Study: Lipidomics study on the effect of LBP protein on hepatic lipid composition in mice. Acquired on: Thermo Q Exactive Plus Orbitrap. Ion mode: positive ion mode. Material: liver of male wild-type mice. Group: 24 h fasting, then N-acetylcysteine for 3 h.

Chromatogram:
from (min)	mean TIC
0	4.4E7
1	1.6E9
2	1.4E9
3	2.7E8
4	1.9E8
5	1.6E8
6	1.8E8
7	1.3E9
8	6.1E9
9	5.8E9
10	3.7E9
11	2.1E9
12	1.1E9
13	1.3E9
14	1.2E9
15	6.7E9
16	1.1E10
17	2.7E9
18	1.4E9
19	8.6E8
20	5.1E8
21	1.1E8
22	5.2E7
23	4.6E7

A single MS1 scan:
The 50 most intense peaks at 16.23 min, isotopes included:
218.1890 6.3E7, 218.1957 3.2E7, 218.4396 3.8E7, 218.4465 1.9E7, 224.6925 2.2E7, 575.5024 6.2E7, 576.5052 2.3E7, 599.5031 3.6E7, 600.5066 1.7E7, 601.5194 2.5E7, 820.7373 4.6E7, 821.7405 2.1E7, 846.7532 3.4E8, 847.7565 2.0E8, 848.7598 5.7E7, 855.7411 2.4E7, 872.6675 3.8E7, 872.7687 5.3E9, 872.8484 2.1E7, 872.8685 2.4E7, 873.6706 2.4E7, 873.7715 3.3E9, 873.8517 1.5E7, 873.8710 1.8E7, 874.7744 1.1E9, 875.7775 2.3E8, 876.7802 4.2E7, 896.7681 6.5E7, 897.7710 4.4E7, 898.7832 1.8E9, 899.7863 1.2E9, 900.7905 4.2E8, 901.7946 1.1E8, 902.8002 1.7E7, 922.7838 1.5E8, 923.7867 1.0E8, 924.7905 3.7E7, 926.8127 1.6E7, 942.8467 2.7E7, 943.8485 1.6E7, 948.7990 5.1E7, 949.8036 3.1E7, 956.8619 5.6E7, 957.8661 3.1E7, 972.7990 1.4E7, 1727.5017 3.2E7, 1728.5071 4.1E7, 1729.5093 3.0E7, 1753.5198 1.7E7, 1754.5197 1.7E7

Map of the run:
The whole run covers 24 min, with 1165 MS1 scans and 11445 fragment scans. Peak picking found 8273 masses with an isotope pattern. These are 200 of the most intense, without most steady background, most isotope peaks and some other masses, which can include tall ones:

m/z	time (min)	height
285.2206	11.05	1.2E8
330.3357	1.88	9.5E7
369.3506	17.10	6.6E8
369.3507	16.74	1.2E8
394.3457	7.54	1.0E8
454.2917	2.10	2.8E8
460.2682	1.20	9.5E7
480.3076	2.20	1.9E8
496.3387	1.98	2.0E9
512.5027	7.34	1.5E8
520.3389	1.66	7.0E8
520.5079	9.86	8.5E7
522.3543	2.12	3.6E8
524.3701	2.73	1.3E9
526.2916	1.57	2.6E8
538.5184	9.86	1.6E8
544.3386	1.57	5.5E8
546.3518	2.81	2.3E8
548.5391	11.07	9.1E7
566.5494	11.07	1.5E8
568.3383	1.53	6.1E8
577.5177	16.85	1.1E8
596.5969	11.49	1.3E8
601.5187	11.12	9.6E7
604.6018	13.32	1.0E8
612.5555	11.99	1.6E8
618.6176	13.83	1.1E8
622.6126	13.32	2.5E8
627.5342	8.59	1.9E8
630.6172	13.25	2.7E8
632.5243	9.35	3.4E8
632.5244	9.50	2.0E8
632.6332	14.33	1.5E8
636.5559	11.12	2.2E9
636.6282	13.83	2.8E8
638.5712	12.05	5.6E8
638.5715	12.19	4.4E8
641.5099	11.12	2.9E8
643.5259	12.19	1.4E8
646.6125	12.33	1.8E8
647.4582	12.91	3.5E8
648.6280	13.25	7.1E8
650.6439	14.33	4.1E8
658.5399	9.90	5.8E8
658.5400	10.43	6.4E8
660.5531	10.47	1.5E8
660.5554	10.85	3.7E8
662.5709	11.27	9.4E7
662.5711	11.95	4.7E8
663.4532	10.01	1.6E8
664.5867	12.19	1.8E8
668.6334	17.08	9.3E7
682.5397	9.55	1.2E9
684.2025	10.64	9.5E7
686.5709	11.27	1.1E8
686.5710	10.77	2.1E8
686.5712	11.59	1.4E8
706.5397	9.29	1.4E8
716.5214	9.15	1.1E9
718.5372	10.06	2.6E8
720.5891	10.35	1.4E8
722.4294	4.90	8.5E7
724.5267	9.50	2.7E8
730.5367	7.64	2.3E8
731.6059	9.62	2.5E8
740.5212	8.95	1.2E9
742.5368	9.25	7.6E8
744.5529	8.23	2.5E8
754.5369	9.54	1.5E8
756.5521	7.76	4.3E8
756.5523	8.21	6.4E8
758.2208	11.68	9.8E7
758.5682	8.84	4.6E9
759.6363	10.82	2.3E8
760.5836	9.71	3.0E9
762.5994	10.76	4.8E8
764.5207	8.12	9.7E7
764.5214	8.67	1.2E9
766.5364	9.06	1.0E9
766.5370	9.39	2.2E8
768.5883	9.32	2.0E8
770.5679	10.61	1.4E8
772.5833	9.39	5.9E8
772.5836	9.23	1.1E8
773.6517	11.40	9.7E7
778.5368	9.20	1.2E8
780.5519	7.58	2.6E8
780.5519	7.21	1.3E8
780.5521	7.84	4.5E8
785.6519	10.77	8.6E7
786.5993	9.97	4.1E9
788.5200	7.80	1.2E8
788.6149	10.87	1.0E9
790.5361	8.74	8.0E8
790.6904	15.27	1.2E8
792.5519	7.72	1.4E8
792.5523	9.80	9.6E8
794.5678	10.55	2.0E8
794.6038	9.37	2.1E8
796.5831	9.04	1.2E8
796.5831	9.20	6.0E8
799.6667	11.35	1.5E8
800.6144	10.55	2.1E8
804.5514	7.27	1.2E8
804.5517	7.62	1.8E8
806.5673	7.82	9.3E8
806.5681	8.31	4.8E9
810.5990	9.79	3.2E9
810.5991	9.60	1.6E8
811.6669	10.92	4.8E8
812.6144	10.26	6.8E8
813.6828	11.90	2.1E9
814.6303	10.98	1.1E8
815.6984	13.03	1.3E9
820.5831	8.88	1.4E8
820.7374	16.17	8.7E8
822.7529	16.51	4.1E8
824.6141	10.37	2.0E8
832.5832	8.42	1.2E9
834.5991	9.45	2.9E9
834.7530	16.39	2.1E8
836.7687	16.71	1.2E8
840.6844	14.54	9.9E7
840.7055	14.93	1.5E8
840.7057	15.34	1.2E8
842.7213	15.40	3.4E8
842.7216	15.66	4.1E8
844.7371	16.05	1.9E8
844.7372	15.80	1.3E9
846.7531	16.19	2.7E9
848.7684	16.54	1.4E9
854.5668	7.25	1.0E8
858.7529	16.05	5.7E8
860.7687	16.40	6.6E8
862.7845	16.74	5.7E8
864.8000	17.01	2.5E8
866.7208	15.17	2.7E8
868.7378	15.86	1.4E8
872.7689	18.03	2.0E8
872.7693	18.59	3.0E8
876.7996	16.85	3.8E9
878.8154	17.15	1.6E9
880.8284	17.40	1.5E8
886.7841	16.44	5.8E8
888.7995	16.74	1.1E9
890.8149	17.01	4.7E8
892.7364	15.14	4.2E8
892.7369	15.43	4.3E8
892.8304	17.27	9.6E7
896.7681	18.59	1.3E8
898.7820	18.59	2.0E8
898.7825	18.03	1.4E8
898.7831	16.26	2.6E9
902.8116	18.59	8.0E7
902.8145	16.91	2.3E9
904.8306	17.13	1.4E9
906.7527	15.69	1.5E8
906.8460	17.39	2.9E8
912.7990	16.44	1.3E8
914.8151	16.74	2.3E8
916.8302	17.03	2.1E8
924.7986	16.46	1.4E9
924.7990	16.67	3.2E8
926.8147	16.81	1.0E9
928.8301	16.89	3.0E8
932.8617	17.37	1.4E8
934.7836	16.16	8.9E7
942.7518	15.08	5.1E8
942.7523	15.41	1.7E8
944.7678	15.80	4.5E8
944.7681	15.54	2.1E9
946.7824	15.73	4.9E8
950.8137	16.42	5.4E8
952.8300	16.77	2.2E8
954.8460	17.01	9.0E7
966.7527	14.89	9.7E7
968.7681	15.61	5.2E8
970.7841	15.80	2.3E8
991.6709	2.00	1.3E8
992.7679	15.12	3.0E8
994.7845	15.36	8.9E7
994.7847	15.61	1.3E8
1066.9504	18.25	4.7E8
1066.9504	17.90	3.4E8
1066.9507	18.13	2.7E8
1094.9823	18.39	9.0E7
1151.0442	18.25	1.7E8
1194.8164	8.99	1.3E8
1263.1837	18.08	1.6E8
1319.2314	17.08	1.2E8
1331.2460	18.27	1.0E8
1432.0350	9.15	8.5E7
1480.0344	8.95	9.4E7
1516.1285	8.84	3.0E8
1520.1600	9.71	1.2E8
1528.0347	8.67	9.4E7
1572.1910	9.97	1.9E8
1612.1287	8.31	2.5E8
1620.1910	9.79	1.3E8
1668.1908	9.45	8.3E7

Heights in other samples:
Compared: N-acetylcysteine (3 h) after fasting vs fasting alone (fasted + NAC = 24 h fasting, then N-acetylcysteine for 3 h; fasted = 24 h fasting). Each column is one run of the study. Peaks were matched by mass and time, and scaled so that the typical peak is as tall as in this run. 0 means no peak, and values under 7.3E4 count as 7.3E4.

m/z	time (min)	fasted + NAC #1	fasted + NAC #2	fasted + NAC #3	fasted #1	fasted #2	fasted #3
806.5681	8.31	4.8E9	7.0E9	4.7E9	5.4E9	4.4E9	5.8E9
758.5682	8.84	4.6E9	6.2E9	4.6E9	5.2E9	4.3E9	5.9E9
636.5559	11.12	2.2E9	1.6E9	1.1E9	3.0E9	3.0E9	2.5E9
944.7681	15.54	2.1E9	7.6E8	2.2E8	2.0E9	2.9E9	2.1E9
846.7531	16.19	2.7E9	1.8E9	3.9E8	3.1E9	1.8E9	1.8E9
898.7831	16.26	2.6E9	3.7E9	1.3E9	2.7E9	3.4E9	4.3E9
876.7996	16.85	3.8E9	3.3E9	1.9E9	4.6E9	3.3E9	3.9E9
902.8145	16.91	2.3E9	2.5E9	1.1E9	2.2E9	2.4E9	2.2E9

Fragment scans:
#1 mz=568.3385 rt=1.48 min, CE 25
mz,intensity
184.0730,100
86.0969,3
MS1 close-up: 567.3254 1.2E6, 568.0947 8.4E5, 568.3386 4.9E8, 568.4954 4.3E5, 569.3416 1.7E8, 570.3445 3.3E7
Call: Level 3: LPC 22:6 | C30H50NO7P | [M+H]+.
Assigned peaks:
  184.0730 C5H15NO4P+

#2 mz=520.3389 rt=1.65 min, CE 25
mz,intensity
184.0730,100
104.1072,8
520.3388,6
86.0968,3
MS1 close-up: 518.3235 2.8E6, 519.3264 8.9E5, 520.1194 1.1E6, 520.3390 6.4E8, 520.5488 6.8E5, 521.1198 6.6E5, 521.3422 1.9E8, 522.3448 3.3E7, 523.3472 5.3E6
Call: [M+H]+ of LPC 18:2, C26H50NO7P (rule-based lipid annotation).
Assigned peaks:
  104.1072 C5H14NO+
  184.0730 C5H15NO4P+
  520.3388 C26H51NO7P+ precursor

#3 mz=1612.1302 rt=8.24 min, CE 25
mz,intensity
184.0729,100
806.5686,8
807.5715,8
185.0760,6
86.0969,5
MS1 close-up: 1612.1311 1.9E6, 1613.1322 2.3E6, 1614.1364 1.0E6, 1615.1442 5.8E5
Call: Probably PC 38:6, C46H80NO8P, as [2M+H]+. Another ion of the same compound would help confirm this. Estimated probability 0.88.
Assigned peaks:
  86.0969 C5H12N+
  184.0729 C5H15NO4P+

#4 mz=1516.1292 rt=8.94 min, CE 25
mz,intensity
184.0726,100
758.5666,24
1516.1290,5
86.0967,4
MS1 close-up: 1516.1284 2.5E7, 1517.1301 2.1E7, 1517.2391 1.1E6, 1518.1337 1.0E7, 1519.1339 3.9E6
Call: [2M+H]+ of PC 34:2, C42H80NO8P. Another ion of the same compound would help confirm this. Estimated probability 0.92.

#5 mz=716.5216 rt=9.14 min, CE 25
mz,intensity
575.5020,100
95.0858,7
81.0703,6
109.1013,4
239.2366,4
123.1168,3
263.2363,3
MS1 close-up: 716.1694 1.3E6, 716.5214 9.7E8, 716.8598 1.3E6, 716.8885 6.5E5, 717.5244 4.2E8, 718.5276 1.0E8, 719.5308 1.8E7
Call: phosphatidylethanolamine; PE 34:2; C39H74NO8P; [M+H]+. Only the total of carbons and double bonds is known.
Assigned peaks:
  81.0703 C6H9+
  95.0858 C7H11+
  109.1013 C8H13+
  575.5020 C37H67O4+

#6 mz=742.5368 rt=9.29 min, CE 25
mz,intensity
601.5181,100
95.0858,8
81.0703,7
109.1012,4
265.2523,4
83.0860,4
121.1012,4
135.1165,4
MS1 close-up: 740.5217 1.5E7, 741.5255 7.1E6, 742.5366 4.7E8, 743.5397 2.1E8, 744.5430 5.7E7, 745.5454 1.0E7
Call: phosphatidylethanolamine; PE 36:3; C41H76NO8P; [M+H]+.
Assigned peaks:
  81.0703 C6H9+
  95.0858 C7H11+
  109.1012 C8H13+
  265.2523 C18H33O+
  601.5181 C39H69O4+

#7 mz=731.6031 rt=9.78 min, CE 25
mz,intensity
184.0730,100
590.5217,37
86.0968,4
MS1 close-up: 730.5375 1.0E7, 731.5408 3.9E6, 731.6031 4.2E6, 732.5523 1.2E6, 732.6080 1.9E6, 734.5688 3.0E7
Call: Level 3: SM 36:1;O2 | C41H83N2O6P | [M+H]+.
Assigned peaks:
  184.0730 C5H15NO4P+

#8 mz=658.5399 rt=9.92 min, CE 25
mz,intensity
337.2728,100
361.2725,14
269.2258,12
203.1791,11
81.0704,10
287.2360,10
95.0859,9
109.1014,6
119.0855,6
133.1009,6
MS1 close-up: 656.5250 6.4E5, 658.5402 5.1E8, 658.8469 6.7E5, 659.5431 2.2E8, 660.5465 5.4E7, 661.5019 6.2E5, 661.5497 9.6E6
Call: [M+NH4]+ of DG 18:2_20:4, C41H68O5 (rule-based lipid annotation). Chain lengths come from the fragments; sn-positions and double-bond positions are open.
Assigned peaks:
  81.0704 C6H9+
  95.0859 C7H11+
  109.1014 C8H13+
  119.0855 C9H11+
  133.1009 C10H13+
  203.1791 C15H23+
  269.2258 C20H29+

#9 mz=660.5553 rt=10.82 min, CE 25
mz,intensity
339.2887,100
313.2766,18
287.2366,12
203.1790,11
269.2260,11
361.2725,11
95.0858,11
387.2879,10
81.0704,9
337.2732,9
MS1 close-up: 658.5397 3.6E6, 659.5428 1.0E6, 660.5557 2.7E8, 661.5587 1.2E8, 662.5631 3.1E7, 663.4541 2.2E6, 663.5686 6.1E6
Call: [M+NH4]+ of DG 38:5, C41H70O5 (rule-based lipid annotation).
Assigned peaks:
  81.0704 C6H9+
  95.0858 C7H11+
  203.1790 C15H23+
  269.2260 C20H29+
  287.2366 C20H31O+
  313.2766 C22H35N+•
  337.2732 C21H37O3+
  339.2887 C21H39O3+

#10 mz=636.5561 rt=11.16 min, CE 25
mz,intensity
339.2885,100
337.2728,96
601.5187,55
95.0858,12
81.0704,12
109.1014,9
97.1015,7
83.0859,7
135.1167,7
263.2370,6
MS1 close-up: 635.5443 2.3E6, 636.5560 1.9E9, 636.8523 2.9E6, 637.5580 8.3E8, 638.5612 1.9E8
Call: Lipid: DG 18:1_18:2 (C39H70O5, [M+NH4]+). Chain lengths come from the fragments; sn-positions and double-bond positions are open.
Assigned peaks:
  81.0704 C6H9+
  83.0859 C6H11+
  95.0858 C7H11+
  97.1015 C7H13+
  109.1014 C8H13+
  135.1167 C10H15+
  263.2370 C18H31O+
  339.2885 C21H39O3+
  601.5187 C39H69O4+ loss of H2O + NH3

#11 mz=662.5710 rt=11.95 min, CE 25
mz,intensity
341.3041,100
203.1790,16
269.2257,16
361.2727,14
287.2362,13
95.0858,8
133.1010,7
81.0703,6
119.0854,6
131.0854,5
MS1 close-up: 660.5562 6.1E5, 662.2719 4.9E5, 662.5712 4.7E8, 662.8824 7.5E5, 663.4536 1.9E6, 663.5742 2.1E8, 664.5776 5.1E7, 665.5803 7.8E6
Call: [M+NH4]+ of DG 18:0_20:4, C41H72O5 (rule-based lipid annotation).
Assigned peaks:
  81.0703 C6H9+
  95.0858 C7H11+
  119.0854 C9H11+
  131.0854 C10H11+
  133.1010 C10H13+
  203.1790 C15H23+
  287.2362 C20H31O+

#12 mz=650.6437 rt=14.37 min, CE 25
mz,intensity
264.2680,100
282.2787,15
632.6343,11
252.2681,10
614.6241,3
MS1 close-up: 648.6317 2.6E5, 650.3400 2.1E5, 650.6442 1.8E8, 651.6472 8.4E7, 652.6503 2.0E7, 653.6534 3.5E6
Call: ceramide; Cer 18:1;O2/24:0; C42H83NO3; [M+H]+.
Assigned peaks:
  252.2681 C17H34N+
  264.2680 C18H34N+
  282.2787 C18H36NO+
  632.6343 C42H82NO2+ loss of H2O

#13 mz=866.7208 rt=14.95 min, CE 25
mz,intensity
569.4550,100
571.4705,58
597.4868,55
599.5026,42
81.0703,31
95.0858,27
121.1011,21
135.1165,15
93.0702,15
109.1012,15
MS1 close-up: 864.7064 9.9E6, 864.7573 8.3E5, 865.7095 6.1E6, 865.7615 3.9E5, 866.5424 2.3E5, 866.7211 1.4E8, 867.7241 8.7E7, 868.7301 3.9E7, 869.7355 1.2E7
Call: Level 3: TG 52:7 | C55H92O6 | [M+NH4]+.
Assigned peaks:
  81.0703 C6H9+
  93.0702 C7H9+
  95.0858 C7H11+
  109.1012 C8H13+
  121.1011 C9H13+
  135.1165 C10H15+
  597.4868 C39H65O4+
  599.5026 C39H67O4+

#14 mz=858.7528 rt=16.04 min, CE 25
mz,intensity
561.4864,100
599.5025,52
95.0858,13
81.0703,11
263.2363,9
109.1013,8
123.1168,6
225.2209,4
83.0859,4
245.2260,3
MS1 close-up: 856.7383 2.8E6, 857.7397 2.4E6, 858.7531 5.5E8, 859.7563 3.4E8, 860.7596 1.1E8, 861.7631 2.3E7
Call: triacylglycerol; TG 51:4; C54H96O6; [M+NH4]+.
Assigned peaks:
  81.0703 C6H9+
  95.0858 C7H11+
  109.1013 C8H13+
  123.1168 C9H15+
  225.2209 C15H29O+
  561.4864 C36H65O4+
  599.5025 C39H67O4+

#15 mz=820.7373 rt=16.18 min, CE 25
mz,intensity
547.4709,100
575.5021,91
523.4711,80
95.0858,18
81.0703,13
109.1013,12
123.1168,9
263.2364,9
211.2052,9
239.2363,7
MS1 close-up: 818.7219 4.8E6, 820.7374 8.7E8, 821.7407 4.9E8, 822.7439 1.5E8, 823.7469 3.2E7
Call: Level 3: TG 48:2 | C51H94O6 | [M+NH4]+.
Assigned peaks:
  81.0703 C6H9+
  95.0858 C7H11+
  109.1013 C8H13+
  123.1168 C9H15+
  211.2052 C14H27O+
  263.2364 C18H31O+
  523.4711 C33H63O4+
  547.4709 C35H63O4+
  575.5021 C37H67O4+

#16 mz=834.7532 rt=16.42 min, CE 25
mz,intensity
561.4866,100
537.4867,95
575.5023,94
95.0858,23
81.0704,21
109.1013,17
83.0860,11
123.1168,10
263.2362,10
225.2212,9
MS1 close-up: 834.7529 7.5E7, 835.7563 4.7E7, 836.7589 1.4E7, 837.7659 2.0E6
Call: Lipid: TG 49:2 (C52H96O6, [M+NH4]+).
Assigned peaks:
  81.0704 C6H9+
  83.0860 C6H11+
  95.0858 C7H11+
  109.1013 C8H13+
  123.1168 C9H15+
  225.2212 C15H29O+
  537.4867 C34H65O4+
  561.4866 C36H65O4+
  575.5023 C37H67O4+

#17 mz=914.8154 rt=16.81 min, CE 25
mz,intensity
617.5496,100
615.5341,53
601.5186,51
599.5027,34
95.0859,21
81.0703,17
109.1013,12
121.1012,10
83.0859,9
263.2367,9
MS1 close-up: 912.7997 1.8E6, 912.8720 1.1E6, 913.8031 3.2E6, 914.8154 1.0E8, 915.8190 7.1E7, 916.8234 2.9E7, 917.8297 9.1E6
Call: [M+NH4]+ of TG 55:4, C58H104O6 (rule-based lipid annotation).
Assigned peaks:
  81.0703 C6H9+
  83.0859 C6H11+
  95.0859 C7H11+
  109.1013 C8H13+
  121.1012 C9H13+
  263.2367 C18H31O+
  599.5027 C39H67O4+
  601.5186 C39H69O4+
  615.5341 C40H71O4+
  617.5496 C40H73O4+

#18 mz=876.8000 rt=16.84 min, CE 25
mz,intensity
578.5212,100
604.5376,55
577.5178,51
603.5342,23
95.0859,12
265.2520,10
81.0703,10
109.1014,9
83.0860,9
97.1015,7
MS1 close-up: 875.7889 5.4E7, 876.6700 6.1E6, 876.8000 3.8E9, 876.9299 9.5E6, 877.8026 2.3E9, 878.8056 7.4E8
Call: Level 3: TG 52:2 | C55H102O6 | [M+NH4]+.
Assigned peaks:
  81.0703 C6H9+
  83.0860 C6H11+
  95.0859 C7H11+
  97.1015 C7H13+
  109.1014 C8H13+
  265.2520 C18H33O+
  577.5178 C37H69O4+
  603.5342 C39H71O4+

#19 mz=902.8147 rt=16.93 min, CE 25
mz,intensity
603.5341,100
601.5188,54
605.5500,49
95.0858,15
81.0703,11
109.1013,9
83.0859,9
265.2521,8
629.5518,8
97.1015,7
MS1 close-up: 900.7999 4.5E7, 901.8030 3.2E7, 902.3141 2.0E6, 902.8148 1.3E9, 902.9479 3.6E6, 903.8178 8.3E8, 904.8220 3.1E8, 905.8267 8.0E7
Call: [M+NH4]+ of TG 54:3, C57H104O6 (rule-based lipid annotation).
Assigned peaks:
  81.0703 C6H9+
  83.0859 C6H11+
  95.0858 C7H11+
  97.1015 C7H13+
  109.1013 C8H13+
  265.2521 C18H33O+
  601.5188 C39H69O4+
  603.5341 C39H71O4+
  605.5500 C39H73O4+
  629.5518 C41H73O4+

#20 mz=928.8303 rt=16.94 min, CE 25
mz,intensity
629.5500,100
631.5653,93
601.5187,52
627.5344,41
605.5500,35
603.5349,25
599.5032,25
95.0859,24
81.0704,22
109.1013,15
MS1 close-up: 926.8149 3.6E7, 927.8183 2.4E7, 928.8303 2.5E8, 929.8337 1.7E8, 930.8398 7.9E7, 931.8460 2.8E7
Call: triacylglycerol; TG 56:4; C59H106O6; [M+NH4]+.
Assigned peaks:
  81.0704 C6H9+
  95.0859 C7H11+
  109.1013 C8H13+
  599.5032 C39H67O4+
  601.5187 C39H69O4+
  603.5349 C39H71O4+
  605.5500 C39H73O4+
  627.5344 C41H71O4+
  629.5500 C41H73O4+
  631.5653 C41H75O4+

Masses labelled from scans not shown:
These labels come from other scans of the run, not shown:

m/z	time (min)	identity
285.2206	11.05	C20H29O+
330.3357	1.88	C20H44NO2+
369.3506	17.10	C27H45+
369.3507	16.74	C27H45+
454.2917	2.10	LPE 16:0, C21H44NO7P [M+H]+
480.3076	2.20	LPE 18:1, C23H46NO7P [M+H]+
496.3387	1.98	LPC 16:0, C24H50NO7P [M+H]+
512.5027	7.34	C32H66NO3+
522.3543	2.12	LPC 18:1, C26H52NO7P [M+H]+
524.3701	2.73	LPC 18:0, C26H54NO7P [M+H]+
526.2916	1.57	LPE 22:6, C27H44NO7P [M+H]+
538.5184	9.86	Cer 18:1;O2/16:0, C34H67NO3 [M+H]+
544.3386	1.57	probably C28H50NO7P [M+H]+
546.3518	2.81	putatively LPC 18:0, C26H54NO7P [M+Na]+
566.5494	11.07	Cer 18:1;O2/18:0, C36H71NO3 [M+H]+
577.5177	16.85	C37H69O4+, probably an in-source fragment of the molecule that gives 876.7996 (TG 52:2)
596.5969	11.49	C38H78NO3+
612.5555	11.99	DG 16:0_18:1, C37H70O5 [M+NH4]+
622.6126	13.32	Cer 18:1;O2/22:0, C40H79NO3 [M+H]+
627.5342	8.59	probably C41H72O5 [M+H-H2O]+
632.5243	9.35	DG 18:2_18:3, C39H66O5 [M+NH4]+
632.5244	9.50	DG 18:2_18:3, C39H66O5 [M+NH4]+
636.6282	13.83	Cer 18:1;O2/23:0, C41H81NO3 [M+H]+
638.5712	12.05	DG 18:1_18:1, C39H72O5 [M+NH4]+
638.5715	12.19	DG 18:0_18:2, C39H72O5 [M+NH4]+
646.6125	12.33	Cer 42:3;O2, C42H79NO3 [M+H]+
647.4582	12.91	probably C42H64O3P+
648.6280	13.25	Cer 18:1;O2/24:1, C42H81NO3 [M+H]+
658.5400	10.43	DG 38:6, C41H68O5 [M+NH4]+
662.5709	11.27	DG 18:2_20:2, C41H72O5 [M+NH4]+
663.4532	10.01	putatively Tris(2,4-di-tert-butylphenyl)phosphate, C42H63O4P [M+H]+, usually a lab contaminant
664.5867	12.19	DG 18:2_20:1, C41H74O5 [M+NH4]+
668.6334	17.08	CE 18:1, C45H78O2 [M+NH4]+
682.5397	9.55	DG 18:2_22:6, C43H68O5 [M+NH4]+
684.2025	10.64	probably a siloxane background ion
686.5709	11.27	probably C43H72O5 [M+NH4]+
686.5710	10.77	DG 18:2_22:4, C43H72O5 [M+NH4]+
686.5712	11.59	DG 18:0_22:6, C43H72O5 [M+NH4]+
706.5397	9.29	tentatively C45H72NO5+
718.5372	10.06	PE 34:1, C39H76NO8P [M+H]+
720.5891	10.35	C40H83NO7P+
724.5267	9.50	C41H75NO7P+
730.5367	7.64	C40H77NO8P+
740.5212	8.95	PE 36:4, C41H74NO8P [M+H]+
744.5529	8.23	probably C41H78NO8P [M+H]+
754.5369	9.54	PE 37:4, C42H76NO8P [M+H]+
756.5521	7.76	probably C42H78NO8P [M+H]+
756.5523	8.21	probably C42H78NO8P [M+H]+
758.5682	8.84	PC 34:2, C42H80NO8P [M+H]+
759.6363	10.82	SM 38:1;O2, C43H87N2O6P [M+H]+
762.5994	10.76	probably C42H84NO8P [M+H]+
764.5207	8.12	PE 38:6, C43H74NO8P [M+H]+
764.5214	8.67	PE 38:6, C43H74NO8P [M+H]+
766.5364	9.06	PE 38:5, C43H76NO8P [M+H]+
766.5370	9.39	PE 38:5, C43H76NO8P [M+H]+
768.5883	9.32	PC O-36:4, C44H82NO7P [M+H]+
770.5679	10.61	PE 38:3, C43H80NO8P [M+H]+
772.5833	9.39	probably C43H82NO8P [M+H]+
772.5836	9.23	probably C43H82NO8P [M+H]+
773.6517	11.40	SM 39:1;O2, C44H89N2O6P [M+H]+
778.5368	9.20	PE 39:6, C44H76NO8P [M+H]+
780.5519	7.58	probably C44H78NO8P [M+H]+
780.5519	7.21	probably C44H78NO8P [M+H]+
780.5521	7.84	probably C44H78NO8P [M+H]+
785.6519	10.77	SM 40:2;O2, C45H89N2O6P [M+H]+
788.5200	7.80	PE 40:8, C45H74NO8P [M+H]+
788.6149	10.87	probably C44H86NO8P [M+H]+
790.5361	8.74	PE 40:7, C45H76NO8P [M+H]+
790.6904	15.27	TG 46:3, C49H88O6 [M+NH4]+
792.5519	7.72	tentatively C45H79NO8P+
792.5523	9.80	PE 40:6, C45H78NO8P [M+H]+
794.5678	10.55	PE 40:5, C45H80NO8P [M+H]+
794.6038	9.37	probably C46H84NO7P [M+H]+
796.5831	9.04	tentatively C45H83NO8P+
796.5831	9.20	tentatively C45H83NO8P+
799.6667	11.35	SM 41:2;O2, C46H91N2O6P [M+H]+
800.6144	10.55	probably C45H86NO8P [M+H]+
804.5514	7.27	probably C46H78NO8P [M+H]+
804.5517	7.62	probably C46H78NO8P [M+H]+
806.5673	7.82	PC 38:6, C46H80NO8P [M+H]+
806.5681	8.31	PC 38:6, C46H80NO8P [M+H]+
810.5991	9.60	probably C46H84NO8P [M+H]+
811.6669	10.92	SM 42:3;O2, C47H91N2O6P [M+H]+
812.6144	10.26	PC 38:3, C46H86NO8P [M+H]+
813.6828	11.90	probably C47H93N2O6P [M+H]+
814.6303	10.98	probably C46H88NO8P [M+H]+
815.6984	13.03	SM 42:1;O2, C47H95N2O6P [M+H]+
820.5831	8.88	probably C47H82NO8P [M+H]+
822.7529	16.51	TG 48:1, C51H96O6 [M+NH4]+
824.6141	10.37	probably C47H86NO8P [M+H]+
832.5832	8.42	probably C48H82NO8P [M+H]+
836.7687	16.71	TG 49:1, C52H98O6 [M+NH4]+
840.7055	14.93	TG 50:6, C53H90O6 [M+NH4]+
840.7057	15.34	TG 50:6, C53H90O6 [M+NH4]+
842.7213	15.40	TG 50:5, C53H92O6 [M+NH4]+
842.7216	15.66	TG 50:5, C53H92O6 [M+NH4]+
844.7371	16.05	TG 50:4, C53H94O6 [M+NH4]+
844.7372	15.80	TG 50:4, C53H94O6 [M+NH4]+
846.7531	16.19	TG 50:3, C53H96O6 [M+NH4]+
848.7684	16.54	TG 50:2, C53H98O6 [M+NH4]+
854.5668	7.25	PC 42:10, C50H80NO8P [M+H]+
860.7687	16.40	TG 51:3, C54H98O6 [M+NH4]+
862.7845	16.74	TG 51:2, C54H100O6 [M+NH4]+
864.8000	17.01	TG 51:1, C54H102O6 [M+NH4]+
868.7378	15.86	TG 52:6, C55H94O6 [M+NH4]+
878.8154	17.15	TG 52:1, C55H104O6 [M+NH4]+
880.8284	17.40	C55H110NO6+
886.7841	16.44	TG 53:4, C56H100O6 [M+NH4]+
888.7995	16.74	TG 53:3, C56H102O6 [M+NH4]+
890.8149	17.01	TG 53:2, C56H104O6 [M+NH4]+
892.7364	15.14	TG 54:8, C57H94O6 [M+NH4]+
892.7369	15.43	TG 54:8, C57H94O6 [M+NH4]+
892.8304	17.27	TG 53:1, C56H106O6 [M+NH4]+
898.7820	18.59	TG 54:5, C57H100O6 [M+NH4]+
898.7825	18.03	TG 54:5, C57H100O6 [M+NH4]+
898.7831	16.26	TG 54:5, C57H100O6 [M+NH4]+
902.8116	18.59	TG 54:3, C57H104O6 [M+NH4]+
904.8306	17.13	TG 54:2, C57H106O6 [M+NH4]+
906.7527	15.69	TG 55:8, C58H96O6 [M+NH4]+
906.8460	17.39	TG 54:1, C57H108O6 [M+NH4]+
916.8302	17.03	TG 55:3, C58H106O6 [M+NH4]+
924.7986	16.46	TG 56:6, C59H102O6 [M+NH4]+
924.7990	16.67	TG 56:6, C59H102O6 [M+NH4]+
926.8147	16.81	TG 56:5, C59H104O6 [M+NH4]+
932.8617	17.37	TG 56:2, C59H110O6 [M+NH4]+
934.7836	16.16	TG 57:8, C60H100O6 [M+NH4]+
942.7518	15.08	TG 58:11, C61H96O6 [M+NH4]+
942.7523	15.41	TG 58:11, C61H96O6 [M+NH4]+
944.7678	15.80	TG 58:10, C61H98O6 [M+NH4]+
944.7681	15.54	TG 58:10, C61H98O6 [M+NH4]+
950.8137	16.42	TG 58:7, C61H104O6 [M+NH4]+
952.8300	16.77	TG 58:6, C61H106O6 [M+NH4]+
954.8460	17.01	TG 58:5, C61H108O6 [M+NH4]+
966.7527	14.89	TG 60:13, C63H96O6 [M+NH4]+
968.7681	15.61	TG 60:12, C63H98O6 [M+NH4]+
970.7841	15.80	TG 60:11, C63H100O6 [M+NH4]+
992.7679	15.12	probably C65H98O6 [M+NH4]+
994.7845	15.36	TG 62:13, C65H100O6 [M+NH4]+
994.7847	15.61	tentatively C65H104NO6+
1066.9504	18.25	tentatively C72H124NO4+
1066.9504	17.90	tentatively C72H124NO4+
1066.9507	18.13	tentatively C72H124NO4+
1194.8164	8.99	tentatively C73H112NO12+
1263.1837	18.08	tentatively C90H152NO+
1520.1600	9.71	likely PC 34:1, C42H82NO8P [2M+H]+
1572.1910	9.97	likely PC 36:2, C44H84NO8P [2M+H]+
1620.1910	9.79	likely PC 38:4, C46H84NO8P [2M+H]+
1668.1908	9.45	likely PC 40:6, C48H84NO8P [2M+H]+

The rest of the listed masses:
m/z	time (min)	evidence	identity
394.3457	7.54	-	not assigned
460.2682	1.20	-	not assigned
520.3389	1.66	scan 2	LPC 18:2, C26H50NO7P [M+H]+
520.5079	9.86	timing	probably [M+H-H2O]+ of the molecule that gives 538.5184 (Cer 18:1;O2/16:0)
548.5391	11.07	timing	probably [M+H-H2O]+ of the molecule that gives 566.5494 (Cer 18:1;O2/18:0)
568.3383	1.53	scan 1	LPC 22:6, C30H50NO7P [M+H]+
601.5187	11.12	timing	probably [M+H-H2O]+ of the molecule that gives 636.5559 (DG 18:1_18:2)
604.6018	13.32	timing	probably [M+H-H2O]+ of the molecule that gives 622.6126 (Cer 18:1;O2/22:0)
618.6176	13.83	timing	probably [M+H-H2O]+ of the molecule that gives 636.6282 (Cer 18:1;O2/23:0)
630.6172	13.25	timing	probably [M+H-H2O]+ of the molecule that gives 648.6280 (Cer 18:1;O2/24:1)
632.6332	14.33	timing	probably [M+H-H2O]+ of the molecule that gives 650.6439 (Cer 18:1;O2/24:0)
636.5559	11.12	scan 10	DG 18:1_18:2, C39H70O5 [M+NH4]+
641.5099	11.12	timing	probably [M+Na]+ of the molecule that gives 636.5559 (DG 18:1_18:2)
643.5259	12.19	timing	probably [M+Na]+ of the molecule that gives 638.5715 (DG 18:0_18:2)
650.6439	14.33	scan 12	Cer 18:1;O2/24:0, C42H83NO3 [M+H]+
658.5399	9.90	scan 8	DG 18:2_20:4, C41H68O5 [M+NH4]+
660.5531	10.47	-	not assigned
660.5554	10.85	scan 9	DG 38:5, C41H70O5 [M+NH4]+
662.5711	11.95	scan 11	DG 18:0_20:4, C41H72O5 [M+NH4]+
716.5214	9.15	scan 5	PE 34:2, C39H74NO8P [M+H]+
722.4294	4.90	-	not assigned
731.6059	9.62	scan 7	SM 36:1;O2, C41H83N2O6P [M+H]+
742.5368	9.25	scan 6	PE 36:3, C41H76NO8P [M+H]+
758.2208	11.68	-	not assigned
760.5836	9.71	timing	probably [M+H]+ of the molecule that gives 1520.1600 (likely PC 34:1)
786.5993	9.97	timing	probably [M+H]+ of the molecule that gives 1572.1910 (likely PC 36:2)
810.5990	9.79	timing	probably [M+H]+ of the molecule that gives 1620.1910 (likely PC 38:4)
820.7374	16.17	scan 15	TG 48:2, C51H94O6 [M+NH4]+
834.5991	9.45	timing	probably [M+H]+ of the molecule that gives 1668.1908 (likely PC 40:6)
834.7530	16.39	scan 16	TG 49:2, C52H96O6 [M+NH4]+
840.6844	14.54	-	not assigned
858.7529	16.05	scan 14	TG 51:4, C54H96O6 [M+NH4]+
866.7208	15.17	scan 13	TG 52:7, C55H92O6 [M+NH4]+
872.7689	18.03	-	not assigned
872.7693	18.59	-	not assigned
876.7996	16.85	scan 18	TG 52:2, C55H102O6 [M+NH4]+
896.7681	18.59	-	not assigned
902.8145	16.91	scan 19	TG 54:3, C57H104O6 [M+NH4]+
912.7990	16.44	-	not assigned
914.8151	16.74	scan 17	TG 55:4, C58H104O6 [M+NH4]+
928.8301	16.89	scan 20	TG 56:4, C59H106O6 [M+NH4]+
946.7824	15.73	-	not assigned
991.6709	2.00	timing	probably [2M+H]+ of the molecule that gives 496.3387 (LPC 16:0)
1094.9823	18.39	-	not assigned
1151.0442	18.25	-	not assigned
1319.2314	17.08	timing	probably [2M+NH4]+ of the molecule that gives 668.6334 (CE 18:1)
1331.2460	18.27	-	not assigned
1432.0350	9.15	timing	probably [2M+H]+ of the molecule that gives 716.5214 (PE 34:2)
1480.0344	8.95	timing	probably [2M+H]+ of the molecule that gives 740.5212 (PE 36:4)
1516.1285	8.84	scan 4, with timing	probably [2M+H]+ of the molecule that gives 758.5682 (PC 34:2)
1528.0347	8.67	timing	probably [2M+H]+ of the molecule that gives 764.5214 (PE 38:6)
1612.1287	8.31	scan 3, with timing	probably [2M+H]+ of the molecule that gives 806.5681 (PC 38:6)

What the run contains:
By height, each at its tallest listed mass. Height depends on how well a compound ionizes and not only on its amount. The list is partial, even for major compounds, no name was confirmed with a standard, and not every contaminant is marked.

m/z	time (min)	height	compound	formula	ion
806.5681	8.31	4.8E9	PC 38:6	C46H80NO8P	[M+H]+
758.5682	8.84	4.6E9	PC 34:2	C42H80NO8P	[M+H]+
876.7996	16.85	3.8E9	TG 52:2	C55H102O6	[M+NH4]+
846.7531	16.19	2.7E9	TG 50:3	C53H96O6	[M+NH4]+
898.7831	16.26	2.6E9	TG 54:5	C57H100O6	[M+NH4]+
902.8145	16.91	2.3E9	TG 54:3	C57H104O6	[M+NH4]+
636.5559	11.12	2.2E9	DG 18:1_18:2	C39H70O5	[M+NH4]+
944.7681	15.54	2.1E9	TG 58:10	C61H98O6	[M+NH4]+
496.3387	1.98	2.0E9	LPC 16:0	C24H50NO7P	[M+H]+
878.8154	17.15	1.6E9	TG 52:1	C55H104O6	[M+NH4]+
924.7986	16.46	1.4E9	TG 56:6	C59H102O6	[M+NH4]+
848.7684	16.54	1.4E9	TG 50:2	C53H98O6	[M+NH4]+
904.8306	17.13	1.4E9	TG 54:2	C57H106O6	[M+NH4]+
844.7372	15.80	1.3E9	TG 50:4	C53H94O6	[M+NH4]+
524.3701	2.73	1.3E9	LPC 18:0	C26H54NO7P	[M+H]+
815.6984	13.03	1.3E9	SM 42:1;O2	C47H95N2O6P	[M+H]+
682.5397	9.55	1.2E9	DG 18:2_22:6	C43H68O5	[M+NH4]+
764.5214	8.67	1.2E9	PE 38:6	C43H74NO8P	[M+H]+
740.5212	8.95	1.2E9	PE 36:4	C41H74NO8P	[M+H]+
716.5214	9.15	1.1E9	PE 34:2	C39H74NO8P	[M+H]+
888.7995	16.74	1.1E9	TG 53:3	C56H102O6	[M+NH4]+
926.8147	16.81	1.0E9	TG 56:5	C59H104O6	[M+NH4]+
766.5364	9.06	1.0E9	PE 38:5	C43H76NO8P	[M+H]+
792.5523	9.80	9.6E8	PE 40:6	C45H78NO8P	[M+H]+
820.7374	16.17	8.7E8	TG 48:2	C51H94O6	[M+NH4]+
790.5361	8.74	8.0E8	PE 40:7	C45H76NO8P	[M+H]+
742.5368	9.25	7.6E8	PE 36:3	C41H76NO8P	[M+H]+
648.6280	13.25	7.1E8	Cer 18:1;O2/24:1	C42H81NO3	[M+H]+
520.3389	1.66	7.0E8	LPC 18:2	C26H50NO7P	[M+H]+
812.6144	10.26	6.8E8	PC 38:3	C46H86NO8P	[M+H]+
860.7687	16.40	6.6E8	TG 51:3	C54H98O6	[M+NH4]+
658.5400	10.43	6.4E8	DG 38:6	C41H68O5	[M+NH4]+
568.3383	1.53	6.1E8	LPC 22:6	C30H50NO7P	[M+H]+
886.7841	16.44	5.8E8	TG 53:4	C56H100O6	[M+NH4]+
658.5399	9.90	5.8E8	DG 18:2_20:4	C41H68O5	[M+NH4]+
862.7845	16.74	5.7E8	TG 51:2	C54H100O6	[M+NH4]+
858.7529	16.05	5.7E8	TG 51:4	C54H96O6	[M+NH4]+
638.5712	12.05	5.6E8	DG 18:1_18:1	C39H72O5	[M+NH4]+
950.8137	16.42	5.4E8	TG 58:7	C61H104O6	[M+NH4]+
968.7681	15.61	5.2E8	TG 60:12	C63H98O6	[M+NH4]+
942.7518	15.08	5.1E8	TG 58:11	C61H96O6	[M+NH4]+
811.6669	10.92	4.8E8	SM 42:3;O2	C47H91N2O6P	[M+H]+
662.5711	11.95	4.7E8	DG 18:0_20:4	C41H72O5	[M+NH4]+
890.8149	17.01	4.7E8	TG 53:2	C56H104O6	[M+NH4]+
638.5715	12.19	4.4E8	DG 18:0_18:2	C39H72O5	[M+NH4]+
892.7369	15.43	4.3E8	TG 54:8	C57H94O6	[M+NH4]+
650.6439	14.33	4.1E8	Cer 18:1;O2/24:0	C42H83NO3	[M+H]+
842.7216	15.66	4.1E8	TG 50:5	C53H92O6	[M+NH4]+
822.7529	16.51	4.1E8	TG 48:1	C51H96O6	[M+NH4]+
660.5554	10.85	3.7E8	DG 38:5	C41H70O5	[M+NH4]+
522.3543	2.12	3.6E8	LPC 18:1	C26H52NO7P	[M+H]+
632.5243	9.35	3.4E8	DG 18:2_18:3	C39H66O5	[M+NH4]+
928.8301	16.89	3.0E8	TG 56:4	C59H106O6	[M+NH4]+
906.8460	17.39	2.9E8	TG 54:1	C57H108O6	[M+NH4]+
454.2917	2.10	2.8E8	LPE 16:0	C21H44NO7P	[M+H]+
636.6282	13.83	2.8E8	Cer 18:1;O2/23:0	C41H81NO3	[M+H]+
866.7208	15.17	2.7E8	TG 52:7	C55H92O6	[M+NH4]+
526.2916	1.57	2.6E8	LPE 22:6	C27H44NO7P	[M+H]+
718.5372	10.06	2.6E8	PE 34:1	C39H76NO8P	[M+H]+
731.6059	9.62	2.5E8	SM 36:1;O2	C41H83N2O6P	[M+H]+
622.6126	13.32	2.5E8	Cer 18:1;O2/22:0	C40H79NO3	[M+H]+
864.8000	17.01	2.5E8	TG 51:1	C54H102O6	[M+NH4]+
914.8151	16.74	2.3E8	TG 55:4	C58H104O6	[M+NH4]+
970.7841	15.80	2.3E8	TG 60:11	C63H100O6	[M+NH4]+
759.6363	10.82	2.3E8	SM 38:1;O2	C43H87N2O6P	[M+H]+
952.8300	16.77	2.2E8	TG 58:6	C61H106O6	[M+NH4]+
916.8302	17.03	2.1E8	TG 55:3	C58H106O6	[M+NH4]+
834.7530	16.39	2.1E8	TG 49:2	C52H96O6	[M+NH4]+

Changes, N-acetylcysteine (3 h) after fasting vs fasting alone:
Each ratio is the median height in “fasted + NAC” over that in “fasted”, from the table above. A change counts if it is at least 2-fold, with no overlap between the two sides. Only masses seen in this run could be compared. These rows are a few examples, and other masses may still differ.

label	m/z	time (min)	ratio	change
TG 54:3, C57H104O6 [M+NH4]+	902.8145	16.91	1	not clearly different
TG 50:3, C53H96O6 [M+NH4]+	846.7531	16.19	1	not clearly different
PC 38:6, C46H80NO8P [M+H]+	806.5681	8.31	0.89	not clearly different
PC 34:2, C42H80NO8P [M+H]+	758.5682	8.84	0.88	not clearly different
TG 52:2, C55H102O6 [M+NH4]+	876.7996	16.85	0.85	not clearly different
TG 54:5, C57H100O6 [M+NH4]+	898.7831	16.26	0.76	not clearly different
DG 18:1_18:2, C39H70O5 [M+NH4]+	636.5559	11.12	0.53	not clearly different
TG 58:10, C61H98O6 [M+NH4]+	944.7681	15.54	0.36	not clearly different